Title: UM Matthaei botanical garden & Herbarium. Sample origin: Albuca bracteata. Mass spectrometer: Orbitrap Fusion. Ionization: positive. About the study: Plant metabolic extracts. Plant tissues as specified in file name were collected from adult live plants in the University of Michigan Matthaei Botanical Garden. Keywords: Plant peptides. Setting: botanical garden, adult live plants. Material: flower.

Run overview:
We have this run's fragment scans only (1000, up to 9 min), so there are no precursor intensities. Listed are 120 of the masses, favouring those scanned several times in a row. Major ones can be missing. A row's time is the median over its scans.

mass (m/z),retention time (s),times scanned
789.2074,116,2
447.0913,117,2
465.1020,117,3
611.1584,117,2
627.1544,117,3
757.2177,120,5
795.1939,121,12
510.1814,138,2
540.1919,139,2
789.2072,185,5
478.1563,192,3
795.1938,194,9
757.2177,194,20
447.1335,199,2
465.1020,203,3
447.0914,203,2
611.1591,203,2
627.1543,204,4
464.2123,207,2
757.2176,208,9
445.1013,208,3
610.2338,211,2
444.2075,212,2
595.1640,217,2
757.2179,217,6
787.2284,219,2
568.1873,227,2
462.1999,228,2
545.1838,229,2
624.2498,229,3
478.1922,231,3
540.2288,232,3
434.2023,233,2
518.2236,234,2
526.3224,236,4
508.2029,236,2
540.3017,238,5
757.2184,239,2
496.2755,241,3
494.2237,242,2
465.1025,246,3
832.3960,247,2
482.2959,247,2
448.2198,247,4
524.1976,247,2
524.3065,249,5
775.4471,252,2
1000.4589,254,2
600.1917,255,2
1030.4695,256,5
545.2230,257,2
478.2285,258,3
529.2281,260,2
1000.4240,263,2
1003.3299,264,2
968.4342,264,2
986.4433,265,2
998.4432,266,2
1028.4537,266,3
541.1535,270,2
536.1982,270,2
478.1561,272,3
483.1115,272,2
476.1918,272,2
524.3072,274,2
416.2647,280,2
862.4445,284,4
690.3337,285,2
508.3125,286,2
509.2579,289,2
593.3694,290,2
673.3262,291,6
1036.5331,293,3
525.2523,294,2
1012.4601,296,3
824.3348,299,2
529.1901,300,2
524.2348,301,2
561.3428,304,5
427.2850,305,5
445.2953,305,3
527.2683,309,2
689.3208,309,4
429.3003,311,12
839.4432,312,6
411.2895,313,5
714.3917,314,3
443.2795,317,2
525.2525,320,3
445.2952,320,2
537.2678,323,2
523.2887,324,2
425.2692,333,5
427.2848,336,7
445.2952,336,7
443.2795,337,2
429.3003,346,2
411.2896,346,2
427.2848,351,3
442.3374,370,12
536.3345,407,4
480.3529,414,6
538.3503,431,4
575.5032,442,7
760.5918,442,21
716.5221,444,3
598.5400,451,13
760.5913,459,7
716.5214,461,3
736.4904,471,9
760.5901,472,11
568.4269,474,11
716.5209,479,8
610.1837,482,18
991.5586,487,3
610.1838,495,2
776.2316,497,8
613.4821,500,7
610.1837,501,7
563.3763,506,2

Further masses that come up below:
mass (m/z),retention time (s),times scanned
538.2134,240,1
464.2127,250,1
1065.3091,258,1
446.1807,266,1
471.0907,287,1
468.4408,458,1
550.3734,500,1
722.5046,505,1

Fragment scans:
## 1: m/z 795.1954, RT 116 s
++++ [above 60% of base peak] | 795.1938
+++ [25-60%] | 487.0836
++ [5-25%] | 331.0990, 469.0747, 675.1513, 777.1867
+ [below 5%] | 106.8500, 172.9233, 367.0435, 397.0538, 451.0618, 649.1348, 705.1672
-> Likely formula C33H40O21 ([M+Na]+, ion C33H40NaO21+). Estimated probability 0.98.
Fragment ions:
  331.0990 C12H20NaO9+
  451.0618 C21H16NaO10+
  487.0836 C21H20NaO12+
  649.1348 C27H30NaO17+ (loss of C6H10O4)
  675.1513 C29H32NaO17+ (loss of C4H8O4)
  777.1867 C33H38NaO20+ (loss of H2O)
  795.1938 C33H40NaO21+ (precursor)

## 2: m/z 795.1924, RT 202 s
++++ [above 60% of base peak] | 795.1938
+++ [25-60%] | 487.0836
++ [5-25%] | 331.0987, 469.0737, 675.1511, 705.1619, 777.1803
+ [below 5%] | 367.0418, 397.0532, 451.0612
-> Likely formula C33H40O21 ([M+Na]+, ion C33H40NaO21+). Estimated probability 0.98.
Fragment ions:
  331.0987 C12H20NaO9+
  367.0418 C17H12NaO8+
  397.0532 C18H14NaO9+
  469.0737 C21H18NaO11+
  487.0836 C21H20NaO12+
  675.1511 C29H32NaO17+ (loss of C4H8O4)
  705.1619 C30H34NaO18+ (loss of C3H6O3)
  795.1938 C33H40NaO21+ (precursor)

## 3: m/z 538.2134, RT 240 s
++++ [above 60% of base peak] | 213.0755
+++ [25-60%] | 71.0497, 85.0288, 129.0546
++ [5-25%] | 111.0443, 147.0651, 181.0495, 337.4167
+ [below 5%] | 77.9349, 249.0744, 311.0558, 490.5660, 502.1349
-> [M+NH4]+ of C22H32O14; a weak lead is COC(=O)c1cc(OC)c(OC2OC(COC3OC(C)C(O)C(O)C3O)C(O)C(O)C2O)c(OC)c1 or something close to it. Estimated probability 0.52.
Possible structures for C22H32O14 [M+NH4]+ (probability):
  COC(=O)c1cc(OC)c(OC2OC(COC3OC(C)C(O)C(O)C3O)C(O)C(O)C2O)c(OC)c1: 0.28
  COC(=O)c1cc(OC)c(OC2OC(CO)C(O)C(O)C2OC2OC(C)C(O)C(O)C2O)c(OC)c1 (in silico): 0.04
  none of these: 0.68
Fragment ions:
  71.0497 C4H7O+
  85.0288 C4H5O2+
  111.0443 C6H7O2+
  129.0546 C6H9O3+
  147.0651 C6H11O4+
  181.0495 C9H9O4+
  213.0755 C10H13O5+

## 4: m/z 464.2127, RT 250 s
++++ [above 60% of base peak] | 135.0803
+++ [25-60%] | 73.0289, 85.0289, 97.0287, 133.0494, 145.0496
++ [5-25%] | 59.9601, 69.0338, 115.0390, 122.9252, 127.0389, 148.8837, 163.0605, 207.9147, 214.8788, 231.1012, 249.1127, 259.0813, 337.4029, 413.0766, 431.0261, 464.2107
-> [M+NH4]+ of C20H30O11; a weak lead is COc1ccc(CCOC2OC(COC3OC(CO)C(O)C3O)C(O)C(O)C2O)cc1 or something close to it. Estimated probability 0.51. Likely class: Organooxygen compounds.
Possible structures for C20H30O11 [M+NH4]+ (probability):
  COc1ccc(CCOC2OC(COC3OC(CO)C(O)C3O)C(O)C(O)C2O)cc1: 0.36
  COc1ccc(CCOC2OC(COC3OCC(O)C(O)C3O)C(O)C(O)C2O)cc1: 0.04
  none of these: 0.60
Fragment ions:
  69.0338 C4H5O+
  73.0289 C3H5O2+
  85.0289 C4H5O2+
  97.0287 C5H5O2+
  115.0390 C5H7O3+
  127.0389 C6H7O3+
  133.0494 C5H9O4+
  135.0803 C9H11O+
  145.0496 C6H9O4+
  163.0605 C6H11O5+
  231.1012 C14H15O3+
  249.1127 C14H17O4+
  259.0813 C11H15O7+
  464.2107 C20H34NO11+ (precursor)

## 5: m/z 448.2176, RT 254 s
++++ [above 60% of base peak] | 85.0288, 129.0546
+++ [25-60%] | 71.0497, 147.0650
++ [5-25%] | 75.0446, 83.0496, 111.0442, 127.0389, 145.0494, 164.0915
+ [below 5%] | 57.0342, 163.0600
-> [M+NH4]+ of C20H30O10; a weak lead is CC1OC(OC2C(O)C(CO)OC(OCCc3ccccc3)C2O)C(O)C(O)C1O or something close to it. Estimated probability 0.52. Likely class: Organooxygen compounds.
Fragment ions:
  57.0342 C3H5O+
  71.0497 C4H7O+
  75.0446 C3H7O2+
  83.0496 C5H7O+
  85.0288 C4H5O2+
  111.0442 C6H7O2+
  127.0389 C6H7O3+
  129.0546 C6H9O3+
  145.0494 C6H9O4+
  147.0650 C6H11O4+
  163.0600 C6H11O5+
  164.0915 C6H14NO4+

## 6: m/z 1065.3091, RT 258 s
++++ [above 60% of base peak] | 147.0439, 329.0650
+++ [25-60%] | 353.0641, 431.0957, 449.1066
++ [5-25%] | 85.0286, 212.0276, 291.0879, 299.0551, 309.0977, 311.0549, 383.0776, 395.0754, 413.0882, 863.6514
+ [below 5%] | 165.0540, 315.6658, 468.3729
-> [M+H]+ of C48H56O27; a weak lead is CC1OC(Oc2c(-c3ccc(O)cc3)oc3cc(OC4OC(CO)C(O)C(O)C4O)cc(O)c3c2=O)C(OC2OC(CO)C(O)C(O)C2O)C(OC2OC(COC(=O)C=Cc3ccc(O)cc3)C(O)C(O)C2O)C1O or something close to it. Estimated probability 0.52. Likely class: Flavonoids.
Fragment ions:
  85.0286 C4H5O2+
  147.0439 C9H7O2+
  165.0540 C9H9O3+
  291.0879 C15H15O6+
  299.0551 C16H11O6+
  309.0977 C15H17O7+
  311.0549 C17H11O6+
  329.0650 C17H13O7+
  353.0641 C19H13O7+
  383.0776 C20H15O8+
  395.0754 C21H15O8+
  413.0882 C21H17O9+
  431.0957 C21H19O10+
  449.1066 C21H21O11+

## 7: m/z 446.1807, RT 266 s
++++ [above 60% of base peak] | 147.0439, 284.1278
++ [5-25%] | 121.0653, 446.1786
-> [M+H]+ of C23H27NO8; a weak lead is O=C(C=Cc1ccc(OC2OC(CO)C(O)C(O)C2O)cc1)NCCc1ccc(O)cc1 or something close to it. Estimated probability 0.52. Likely class: Organooxygen compounds.
Fragment ions:
  121.0653 C8H9O+
  147.0439 C9H7O2+
  284.1278 C17H18NO3+ (loss of C6H10O5)
  446.1786 C23H28NO8+ (precursor)

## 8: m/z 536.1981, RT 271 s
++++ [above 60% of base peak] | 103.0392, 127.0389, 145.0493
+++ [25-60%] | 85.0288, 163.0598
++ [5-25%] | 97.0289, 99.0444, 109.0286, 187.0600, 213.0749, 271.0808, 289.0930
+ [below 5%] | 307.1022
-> [M+NH4]+ of C22H30O14; a weak lead is COC(=O)c1cc(OC)c(OC2OC(COC(=O)CC(C)(O)CC(=O)O)C(O)C(O)C2O)c(OC)c1 or something close to it. Estimated probability 0.52.
Possible structures for C22H30O14 [M+NH4]+ (probability):
  COC(=O)c1cc(OC)c(OC2OC(COC(=O)CC(C)(O)CC(=O)O)C(O)C(O)C2O)c(OC)c1: 0.39
  none of these: 0.61
Fragment ions:
  85.0288 C4H5O2+
  97.0289 C5H5O2+
  99.0444 C5H7O2+
  103.0392 C4H7O3+
  109.0286 C6H5O2+
  127.0389 C6H7O3+
  145.0493 C6H9O4+
  163.0598 C6H11O5+
  187.0600 C8H11O5+
  213.0749 C10H13O5+
  271.0808 C12H15O7+
  289.0930 C12H17O8+
  307.1022 C12H19O9+

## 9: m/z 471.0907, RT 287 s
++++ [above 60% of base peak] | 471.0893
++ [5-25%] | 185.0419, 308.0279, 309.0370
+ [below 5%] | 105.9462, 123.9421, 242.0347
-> Likely Kaempferol-3-O-glucoside, O=c1c(OC2OC(CO)C(O)C(O)C2O)c(-c2ccc(O)cc2)oc2cc(O)cc(O)c12 or a close isomer (C21H20O11, [M+Na]+). Estimated probability 0.81. Likely class: Flavonoids.
Fragment ions:
  185.0419 C6H10NaO5+
  308.0279 C15H9NaO6+•
  309.0370 C15H10NaO6+ (loss of C6H10O5)
  471.0893 C21H20NaO11+ (precursor)

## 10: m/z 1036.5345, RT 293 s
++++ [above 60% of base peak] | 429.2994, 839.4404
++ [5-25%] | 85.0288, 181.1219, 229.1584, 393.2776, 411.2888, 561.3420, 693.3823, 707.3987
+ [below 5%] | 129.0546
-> [M+NH4]+ of C49H78O22; a weak lead is C=C(CCC1(O)OC2CC3C4CC=C5CC(O)CC(OC6OCC(O)C(OC7OCC(O)C(O)C7O)C6OC6OC(C)C(O)C(O)C6O)C5(C)C4CCC3(C)C2C1C)COC1OC(CO)C(O)C(O)C1O or something close to it. Estimated probability 0.51. Likely class: Steroids and steroid derivatives.
Fragment ions:
  85.0288 C4H5O2+
  129.0546 C6H9O3+
  181.1219 C11H17O2+
  229.1584 C16H21O+
  393.2776 C27H37O2+
  411.2888 C27H39O3+
  429.2994 C27H41O4+
  693.3823 C37H57O12+
  707.3987 C38H59O12+
  839.4404 C43H67O16+ (loss of C6H15NO6)

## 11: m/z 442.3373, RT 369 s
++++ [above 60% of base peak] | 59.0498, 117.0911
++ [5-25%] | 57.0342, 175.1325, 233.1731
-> [M+NH4]+ of C21H44O8, probably PPG (7), CC(O)COC(C)COC(C)COC(C)COC(C)COC(C)COC(C)CO. Estimated probability 0.86. Likely class: Organooxygen compounds.
Possible structures for C21H44O8 [M+NH4]+ (probability):
  PPG (7), CC(O)COC(C)COC(C)COC(C)COC(C)COC(C)COC(C)CO: 0.86
  CC(O)COCC(C)OCC(C)OCC(C)OCC(C)OCC(C)OCC(C)O: 0.03
  none of these: 0.11
Fragment ions:
  57.0342 C3H5O+
  59.0498 C3H7O+
  117.0911 C6H13O2+
  175.1325 C9H19O3+

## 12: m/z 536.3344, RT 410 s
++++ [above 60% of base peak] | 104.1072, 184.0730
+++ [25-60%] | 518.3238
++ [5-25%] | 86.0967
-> A weak lead: LPC 18:2;O, C26H50NO8P, [M+H]+. Estimated probability 0.95.
Fragment ions:
  86.0967 C5H12N+
  104.1072 C5H14NO+
  184.0730 C5H15NO4P+
  518.3238 C26H49NO7P+ (loss of H2O)

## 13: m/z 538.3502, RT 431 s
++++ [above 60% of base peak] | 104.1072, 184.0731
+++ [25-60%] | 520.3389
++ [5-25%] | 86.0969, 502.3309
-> Lipid LPC 18:1;O (C26H52NO8P, [M+H]+); chains and positions are not fixed. Estimated probability 0.90.
Fragment ions:
  86.0969 C5H12N+
  104.1072 C5H14NO+
  184.0731 C5H15NO4P+
  502.3309 C26H49NO6P+ (loss of 2 H2O)
  520.3389 C26H51NO7P+ (loss of H2O)

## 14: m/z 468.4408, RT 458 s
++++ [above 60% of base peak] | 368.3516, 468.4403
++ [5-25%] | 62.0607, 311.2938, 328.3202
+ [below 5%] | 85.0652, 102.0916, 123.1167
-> Likely CCCCCCCCCCCCCCCCCC(=O)OCCN1C(C)(C)CC(O)CC1(C)C or a close isomer (C29H57NO3, [M+H]+). Estimated probability 0.71. Likely class: Fatty Acyls.
Fragment ions:
  62.0607 C2H8NO+
  85.0652 C5H9O+
  102.0916 C5H12NO+
  123.1167 C9H15+
  311.2938 C20H39O2+ (loss of C9H19NO)
  328.3202 C20H42NO2+ (loss of C9H16O)
  368.3516 C23H46NO2+ (loss of C6H12O)
  468.4403 C29H58NO3+ (precursor)

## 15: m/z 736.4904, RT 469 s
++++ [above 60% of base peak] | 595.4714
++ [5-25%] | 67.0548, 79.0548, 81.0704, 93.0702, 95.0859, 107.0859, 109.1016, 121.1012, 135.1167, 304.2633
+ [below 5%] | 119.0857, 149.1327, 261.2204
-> Lipid: PE 36:6 (C41H70NO8P, [M+H]+).
Fragment ions:
  67.0548 C5H7+
  79.0548 C6H7+
  81.0704 C6H9+
  93.0702 C7H9+
  95.0859 C7H11+
  107.0859 C8H11+
  109.1016 C8H13+
  119.0857 C9H11+
  121.1012 C9H13+
  135.1167 C10H15+
  149.1327 C11H17+
  261.2204 C18H29O+
  304.2633 C20H34NO+

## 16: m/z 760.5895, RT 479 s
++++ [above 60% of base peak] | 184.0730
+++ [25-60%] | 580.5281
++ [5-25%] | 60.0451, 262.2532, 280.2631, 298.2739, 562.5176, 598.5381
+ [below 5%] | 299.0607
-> PC 34:1, C42H82NO8P, [M+H]+; phosphatidylcholine by its class-specific fragments.
Fragment ions:
  60.0451 C2H6NO+
  184.0730 C5H15NO4P+
  262.2532 C18H32N+
  280.2631 C18H34NO+
  298.2739 C18H36NO2+
  562.5176 C36H68NO3+ (loss of C6H15O5P)
  580.5281 C36H70NO4+ (loss of C6H13O4P)
  598.5381 C36H72NO5+ (loss of C6H11O3P)

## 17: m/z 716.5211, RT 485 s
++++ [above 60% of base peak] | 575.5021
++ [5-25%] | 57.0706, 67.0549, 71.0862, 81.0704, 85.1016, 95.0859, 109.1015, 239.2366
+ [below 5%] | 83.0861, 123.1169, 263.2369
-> Lipid: PE 34:2 (C39H74NO8P, [M+H]+).
Fragment ions:
  57.0706 C4H9+
  67.0549 C5H7+
  71.0862 C5H11+
  81.0704 C6H9+
  83.0861 C6H11+
  85.1016 C6H13+
  95.0859 C7H11+
  109.1015 C8H13+
  123.1169 C9H15+
  239.2366 C16H31O+
  263.2369 C18H31O+
  575.5021 C37H67O4+ (loss of C2H8NO4P)

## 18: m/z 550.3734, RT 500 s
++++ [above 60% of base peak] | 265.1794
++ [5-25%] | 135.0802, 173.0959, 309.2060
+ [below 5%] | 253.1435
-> Tentatively CCCCOCCOCC(O)COc1ccc(C(C)(C)c2ccc(OCC(O)COCCCC)cc2)cc1 (C31H48O7, [M+NH4]+). Estimated probability 0.65. Likely class: Benzene and substituted derivatives.
Possible structures for C31H48O7 [M+NH4]+ (probability):
  CCCCOCCOCC(O)COc1ccc(C(C)(C)c2ccc(OCC(O)COCCCC)cc2)cc1: 0.65
  CC(C)COCCOCC(O)COc1ccc(C(C)(C)c2ccc(OCC(O)COCC(C)C)cc2)cc1 (in silico): 0.03
  none of these: 0.32
Fragment ions:
  135.0802 C9H11O+
  173.0959 C12H13O+
  253.1435 C14H21O4+
  265.1794 C16H25O3+
  309.2060 C18H29O4+

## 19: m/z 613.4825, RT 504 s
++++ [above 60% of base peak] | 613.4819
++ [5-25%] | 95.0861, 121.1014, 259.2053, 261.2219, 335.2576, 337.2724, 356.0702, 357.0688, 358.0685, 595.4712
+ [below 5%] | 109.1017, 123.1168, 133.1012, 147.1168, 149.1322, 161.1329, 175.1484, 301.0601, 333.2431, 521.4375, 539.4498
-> Likely formula C39H64O5 ([M+H]+, ion C39H65O5+). Estimated probability 0.93.
Fragment ions:
  95.0861 C7H11+
  109.1017 C8H13+
  121.1014 C9H13+
  123.1168 C9H15+
  133.1012 C10H13+
  147.1168 C11H15+
  149.1322 C11H17+
  161.1329 C12H17+
  175.1484 C13H19+
  259.2053 C18H27O+
  261.2219 C18H29O+
  333.2431 C21H33O3+
  335.2576 C21H35O3+
  337.2724 C21H37O3+
  521.4375 C36H57O2+ (loss of C3H8O3)
  595.4712 C39H63O4+ (loss of H2O)
  613.4819 C39H65O5+ (precursor)

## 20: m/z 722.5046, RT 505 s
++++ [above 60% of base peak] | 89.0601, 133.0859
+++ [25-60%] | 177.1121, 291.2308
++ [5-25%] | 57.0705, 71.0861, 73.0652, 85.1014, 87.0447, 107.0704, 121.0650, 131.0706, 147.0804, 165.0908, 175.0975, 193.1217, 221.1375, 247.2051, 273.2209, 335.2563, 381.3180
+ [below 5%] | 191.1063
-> [M+NH4]+ of C37H68O12; a weak lead is CCCCCCCCCc1ccc(OCCOCCOCCOCCOCCOCCOCCOCCOCCOCCOCCO)cc1 or something close to it. Estimated probability 0.52. Likely class: Phenol ethers.
Possible structures for C37H68O12 [M+NH4]+ (probability):
  CCCCCCCCCc1ccc(OCCOCCOCCOCCOCCOCCOCCOCCOCCOCCOCCO)cc1: 0.37
  CCCCCCC(C)(C)c1ccc(OCCOCCOCCOCCOCCOCCOCCOCCOCCOCCOCCO)cc1: 0.11
  CCC(C)CCC(CC)c1ccc(OCCOCCOCCOCCOCCOCCOCCOCCOCCOCCOCCO)cc1: 0.06
  none of these: 0.46
Fragment ions:
  57.0705 C4H9+
  71.0861 C5H11+
  73.0652 C4H9O+
  85.1014 C6H13+
  87.0447 C4H7O2+
  89.0601 C4H9O2+
  107.0704 C4H11O3+
  121.0650 C8H9O+
  131.0706 C6H11O3+
  133.0859 C6H13O3+
  147.0804 C10H11O+
  165.0908 C10H13O2+
  175.0975 C8H15O4+
  177.1121 C8H17O4+
  191.1063 C12H15O2+
  193.1217 C12H17O2+
  221.1375 C10H21O5+
  247.2051 C17H27O+
  273.2209 C19H29O+
  291.2308 C19H31O2+

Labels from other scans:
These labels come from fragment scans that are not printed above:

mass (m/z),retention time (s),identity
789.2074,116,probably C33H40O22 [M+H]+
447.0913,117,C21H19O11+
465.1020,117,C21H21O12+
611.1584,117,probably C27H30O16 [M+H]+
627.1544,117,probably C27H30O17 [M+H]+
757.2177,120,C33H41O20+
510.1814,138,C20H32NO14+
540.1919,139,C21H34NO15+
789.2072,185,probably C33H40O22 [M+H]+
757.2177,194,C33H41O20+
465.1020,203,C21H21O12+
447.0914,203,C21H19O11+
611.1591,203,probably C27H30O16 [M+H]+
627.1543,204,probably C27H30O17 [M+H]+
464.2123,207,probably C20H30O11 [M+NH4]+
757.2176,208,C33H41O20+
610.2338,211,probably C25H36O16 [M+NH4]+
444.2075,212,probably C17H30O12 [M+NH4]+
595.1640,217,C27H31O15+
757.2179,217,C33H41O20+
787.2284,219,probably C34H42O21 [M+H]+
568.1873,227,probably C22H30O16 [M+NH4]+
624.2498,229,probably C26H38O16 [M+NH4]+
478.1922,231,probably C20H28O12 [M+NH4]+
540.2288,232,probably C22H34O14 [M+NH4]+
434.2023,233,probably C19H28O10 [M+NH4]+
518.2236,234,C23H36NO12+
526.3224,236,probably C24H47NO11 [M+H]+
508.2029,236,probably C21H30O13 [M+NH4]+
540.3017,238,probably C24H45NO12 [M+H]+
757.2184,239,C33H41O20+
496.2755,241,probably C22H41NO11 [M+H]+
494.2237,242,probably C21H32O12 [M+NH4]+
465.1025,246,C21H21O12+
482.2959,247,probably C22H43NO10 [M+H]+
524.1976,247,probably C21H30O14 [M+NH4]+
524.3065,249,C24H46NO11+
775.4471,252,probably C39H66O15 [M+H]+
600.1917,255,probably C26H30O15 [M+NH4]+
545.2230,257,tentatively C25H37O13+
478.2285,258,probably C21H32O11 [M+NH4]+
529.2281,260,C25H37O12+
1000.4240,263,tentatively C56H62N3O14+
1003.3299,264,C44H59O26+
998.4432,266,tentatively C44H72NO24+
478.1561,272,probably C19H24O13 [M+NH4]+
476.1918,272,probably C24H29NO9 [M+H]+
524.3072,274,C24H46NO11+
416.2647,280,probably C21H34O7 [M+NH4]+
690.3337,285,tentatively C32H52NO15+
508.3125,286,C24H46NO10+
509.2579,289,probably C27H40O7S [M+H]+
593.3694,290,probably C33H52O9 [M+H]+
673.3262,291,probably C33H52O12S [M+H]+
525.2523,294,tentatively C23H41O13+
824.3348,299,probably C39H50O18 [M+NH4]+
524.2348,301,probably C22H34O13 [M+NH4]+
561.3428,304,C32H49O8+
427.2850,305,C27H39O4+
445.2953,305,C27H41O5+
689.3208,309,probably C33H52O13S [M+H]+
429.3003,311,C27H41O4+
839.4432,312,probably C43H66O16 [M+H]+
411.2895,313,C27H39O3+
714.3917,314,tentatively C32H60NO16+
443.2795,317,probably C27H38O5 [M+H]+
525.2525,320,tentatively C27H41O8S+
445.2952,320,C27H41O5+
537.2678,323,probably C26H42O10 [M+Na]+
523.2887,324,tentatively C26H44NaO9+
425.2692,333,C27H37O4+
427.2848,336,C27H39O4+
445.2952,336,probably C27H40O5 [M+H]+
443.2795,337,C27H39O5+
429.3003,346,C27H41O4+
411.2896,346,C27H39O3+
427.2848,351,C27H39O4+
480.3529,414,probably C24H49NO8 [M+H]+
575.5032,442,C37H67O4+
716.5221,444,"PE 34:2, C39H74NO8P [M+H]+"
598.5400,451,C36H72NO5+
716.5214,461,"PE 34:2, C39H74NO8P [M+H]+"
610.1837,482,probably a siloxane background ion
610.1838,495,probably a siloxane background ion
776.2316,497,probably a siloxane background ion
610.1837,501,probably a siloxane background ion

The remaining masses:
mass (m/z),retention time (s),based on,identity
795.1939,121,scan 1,probably C33H40O21 [M+Na]+
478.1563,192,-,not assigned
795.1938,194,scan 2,probably C33H40O21 [M+Na]+
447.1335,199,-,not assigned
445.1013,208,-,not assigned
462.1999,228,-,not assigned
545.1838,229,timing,probably [M+Na]+ of the molecule that gives 540.2288 (C22H34O14)
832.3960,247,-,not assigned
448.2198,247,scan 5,"tentatively CC1OC(OC2C(O)C(CO)OC(OCCc3ccccc3)C2O)C(O)C(O)C1O or an isomer, C20H30O10 [M+NH4]+"
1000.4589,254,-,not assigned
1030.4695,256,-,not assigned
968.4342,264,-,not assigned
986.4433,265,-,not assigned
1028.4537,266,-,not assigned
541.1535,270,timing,probably [M+Na]+ of the molecule that gives 536.1982 (C22H30O14)
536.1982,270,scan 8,"tentatively COC(=O)c1cc(OC)c(OC2OC(COC(=O)CC(C)(O)CC(=O)O)C(O)C(O)C2O)c(OC)c1 or an isomer, C22H30O14 [M+NH4]+"
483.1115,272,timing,probably [M+Na]+ of the molecule that gives 478.1561 (C19H24O13)
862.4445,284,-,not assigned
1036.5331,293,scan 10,"tentatively C=C(CCC1(O)OC2CC3C4CC=C5CC(O)CC(OC6OCC(O)C(OC7OCC(O)C(O)C7O)C6OC6OC(C)C(O)C(O)C6O)C5(C)C4CCC3(C)C2C1C)COC1OC(CO)C(O)C(O)C1O or an isomer, C49H78O22 [M+NH4]+"
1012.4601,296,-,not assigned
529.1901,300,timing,probably [M+Na]+ of the molecule that gives 524.2348 (C22H34O13)
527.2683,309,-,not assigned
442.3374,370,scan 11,"likely PPG (7), C21H44O8 [M+NH4]+, usually a lab contaminant"
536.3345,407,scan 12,"tentatively LPC 18:2;O, C26H50NO8P [M+H]+"
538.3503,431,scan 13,"LPC 18:1;O, C26H52NO8P [M+H]+"
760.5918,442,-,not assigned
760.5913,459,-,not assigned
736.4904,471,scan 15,"PE 36:6, C41H70NO8P [M+H]+"
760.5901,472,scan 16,"PC 34:1, C42H82NO8P [M+H]+"
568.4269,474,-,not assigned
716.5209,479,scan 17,"PE 34:2, C39H74NO8P [M+H]+"
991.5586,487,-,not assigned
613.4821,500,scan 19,probably C39H64O5 [M+H]+
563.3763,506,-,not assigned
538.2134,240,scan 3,"tentatively COC(=O)c1cc(OC)c(OC2OC(COC3OC(C)C(O)C(O)C3O)C(O)C(O)C2O)c(OC)c1 or an isomer, C22H32O14 [M+NH4]+"
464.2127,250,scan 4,"tentatively COc1ccc(CCOC2OC(COC3OC(CO)C(O)C3O)C(O)C(O)C2O)cc1 or an isomer, C20H30O11 [M+NH4]+"
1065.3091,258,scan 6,"tentatively CC1OC(Oc2c(-c3ccc(O)cc3)oc3cc(OC4OC(CO)C(O)C(O)C4O)cc(O)c3c2=O)C(OC2OC(CO)C(O)C(O)C2O)C(OC2OC(COC(=O)C=Cc3ccc(O)cc3)C(O)C(O)C2O)C1O or an isomer, C48H56O27 [M+H]+"
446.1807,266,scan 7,"tentatively O=C(C=Cc1ccc(OC2OC(CO)C(O)C(O)C2O)cc1)NCCc1ccc(O)cc1 or an isomer, C23H27NO8 [M+H]+"
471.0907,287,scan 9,"likely Kaempferol-3-O-glucoside or an isomer, C21H20O11 [M+Na]+"
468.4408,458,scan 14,"likely CCCCCCCCCCCCCCCCCC(=O)OCCN1C(C)(C)CC(O)CC1(C)C or an isomer, C29H57NO3 [M+H]+, usually a lab contaminant"
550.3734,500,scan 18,"tentatively CCCCOCCOCC(O)COc1ccc(C(C)(C)c2ccc(OCC(O)COCCCC)cc2)cc1, C31H48O7 [M+NH4]+, usually a lab contaminant"
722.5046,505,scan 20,"tentatively CCCCCCCCCc1ccc(OCCOCCOCCOCCOCCOCCOCCOCCOCCOCCOCCO)cc1 or an isomer, C37H68O12 [M+NH4]+, usually a lab contaminant"

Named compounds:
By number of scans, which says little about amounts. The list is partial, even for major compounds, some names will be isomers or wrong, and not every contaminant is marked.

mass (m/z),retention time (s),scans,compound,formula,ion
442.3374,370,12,"likely PPG (7), usually a lab contaminant",C21H44O8,[M+NH4]+
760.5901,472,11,PC 34:1,C42H82NO8P,[M+H]+
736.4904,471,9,PE 36:6,C41H70NO8P,[M+H]+
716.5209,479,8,PE 34:2,C39H74NO8P,[M+H]+
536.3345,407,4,tentatively LPC 18:2;O,C26H50NO8P,[M+H]+
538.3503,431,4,LPC 18:1;O,C26H52NO8P,[M+H]+
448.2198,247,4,tentatively CC1OC(OC2C(O)C(CO)OC(OCCc3ccccc3)C2O)C(O)C(O)C1O or an isomer,C20H30O10,[M+NH4]+
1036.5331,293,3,tentatively C=C(CCC1(O)OC2CC3C4CC=C5CC(O)CC(OC6OCC(O)C(OC7OCC(O)C(O)C7O)C6OC6OC(C)C(O)C(O)C6O)C5(C)C4CCC3(C)C2C1C)COC1OC(CO)C(O)C(O)C1O or an isomer,C49H78O22,[M+NH4]+
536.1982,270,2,tentatively COC(=O)c1cc(OC)c(OC2OC(COC(=O)CC(C)(O)CC(=O)O)C(O)C(O)C2O)c(OC)c1 or an isomer,C22H30O14,[M+NH4]+
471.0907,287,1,likely Kaempferol-3-O-glucoside or an isomer,C21H20O11,[M+Na]+
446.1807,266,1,tentatively O=C(C=Cc1ccc(OC2OC(CO)C(O)C(O)C2O)cc1)NCCc1ccc(O)cc1 or an isomer,C23H27NO8,[M+H]+
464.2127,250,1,tentatively COc1ccc(CCOC2OC(COC3OC(CO)C(O)C3O)C(O)C(O)C2O)cc1 or an isomer,C20H30O11,[M+NH4]+
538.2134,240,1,tentatively COC(=O)c1cc(OC)c(OC2OC(COC3OC(C)C(O)C(O)C3O)C(O)C(O)C2O)c(OC)c1 or an isomer,C22H32O14,[M+NH4]+
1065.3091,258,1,tentatively CC1OC(Oc2c(-c3ccc(O)cc3)oc3cc(OC4OC(CO)C(O)C(O)C4O)cc(O)c3c2=O)C(OC2OC(CO)C(O)C(O)C2O)C(OC2OC(COC(=O)C=Cc3ccc(O)cc3)C(O)C(O)C2O)C1O or an isomer,C48H56O27,[M+H]+
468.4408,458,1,"likely CCCCCCCCCCCCCCCCCC(=O)OCCN1C(C)(C)CC(O)CC1(C)C or an isomer, usually a lab contaminant",C29H57NO3,[M+H]+
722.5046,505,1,"tentatively CCCCCCCCCc1ccc(OCCOCCOCCOCCOCCOCCOCCOCCOCCOCCOCCO)cc1 or an isomer, usually a lab contaminant",C37H68O12,[M+NH4]+
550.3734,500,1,"tentatively CCCCOCCOCC(O)COc1ccc(C(C)(C)c2ccc(OCC(O)COCCCC)cc2)cc1, usually a lab contaminant",C31H48O7,[M+NH4]+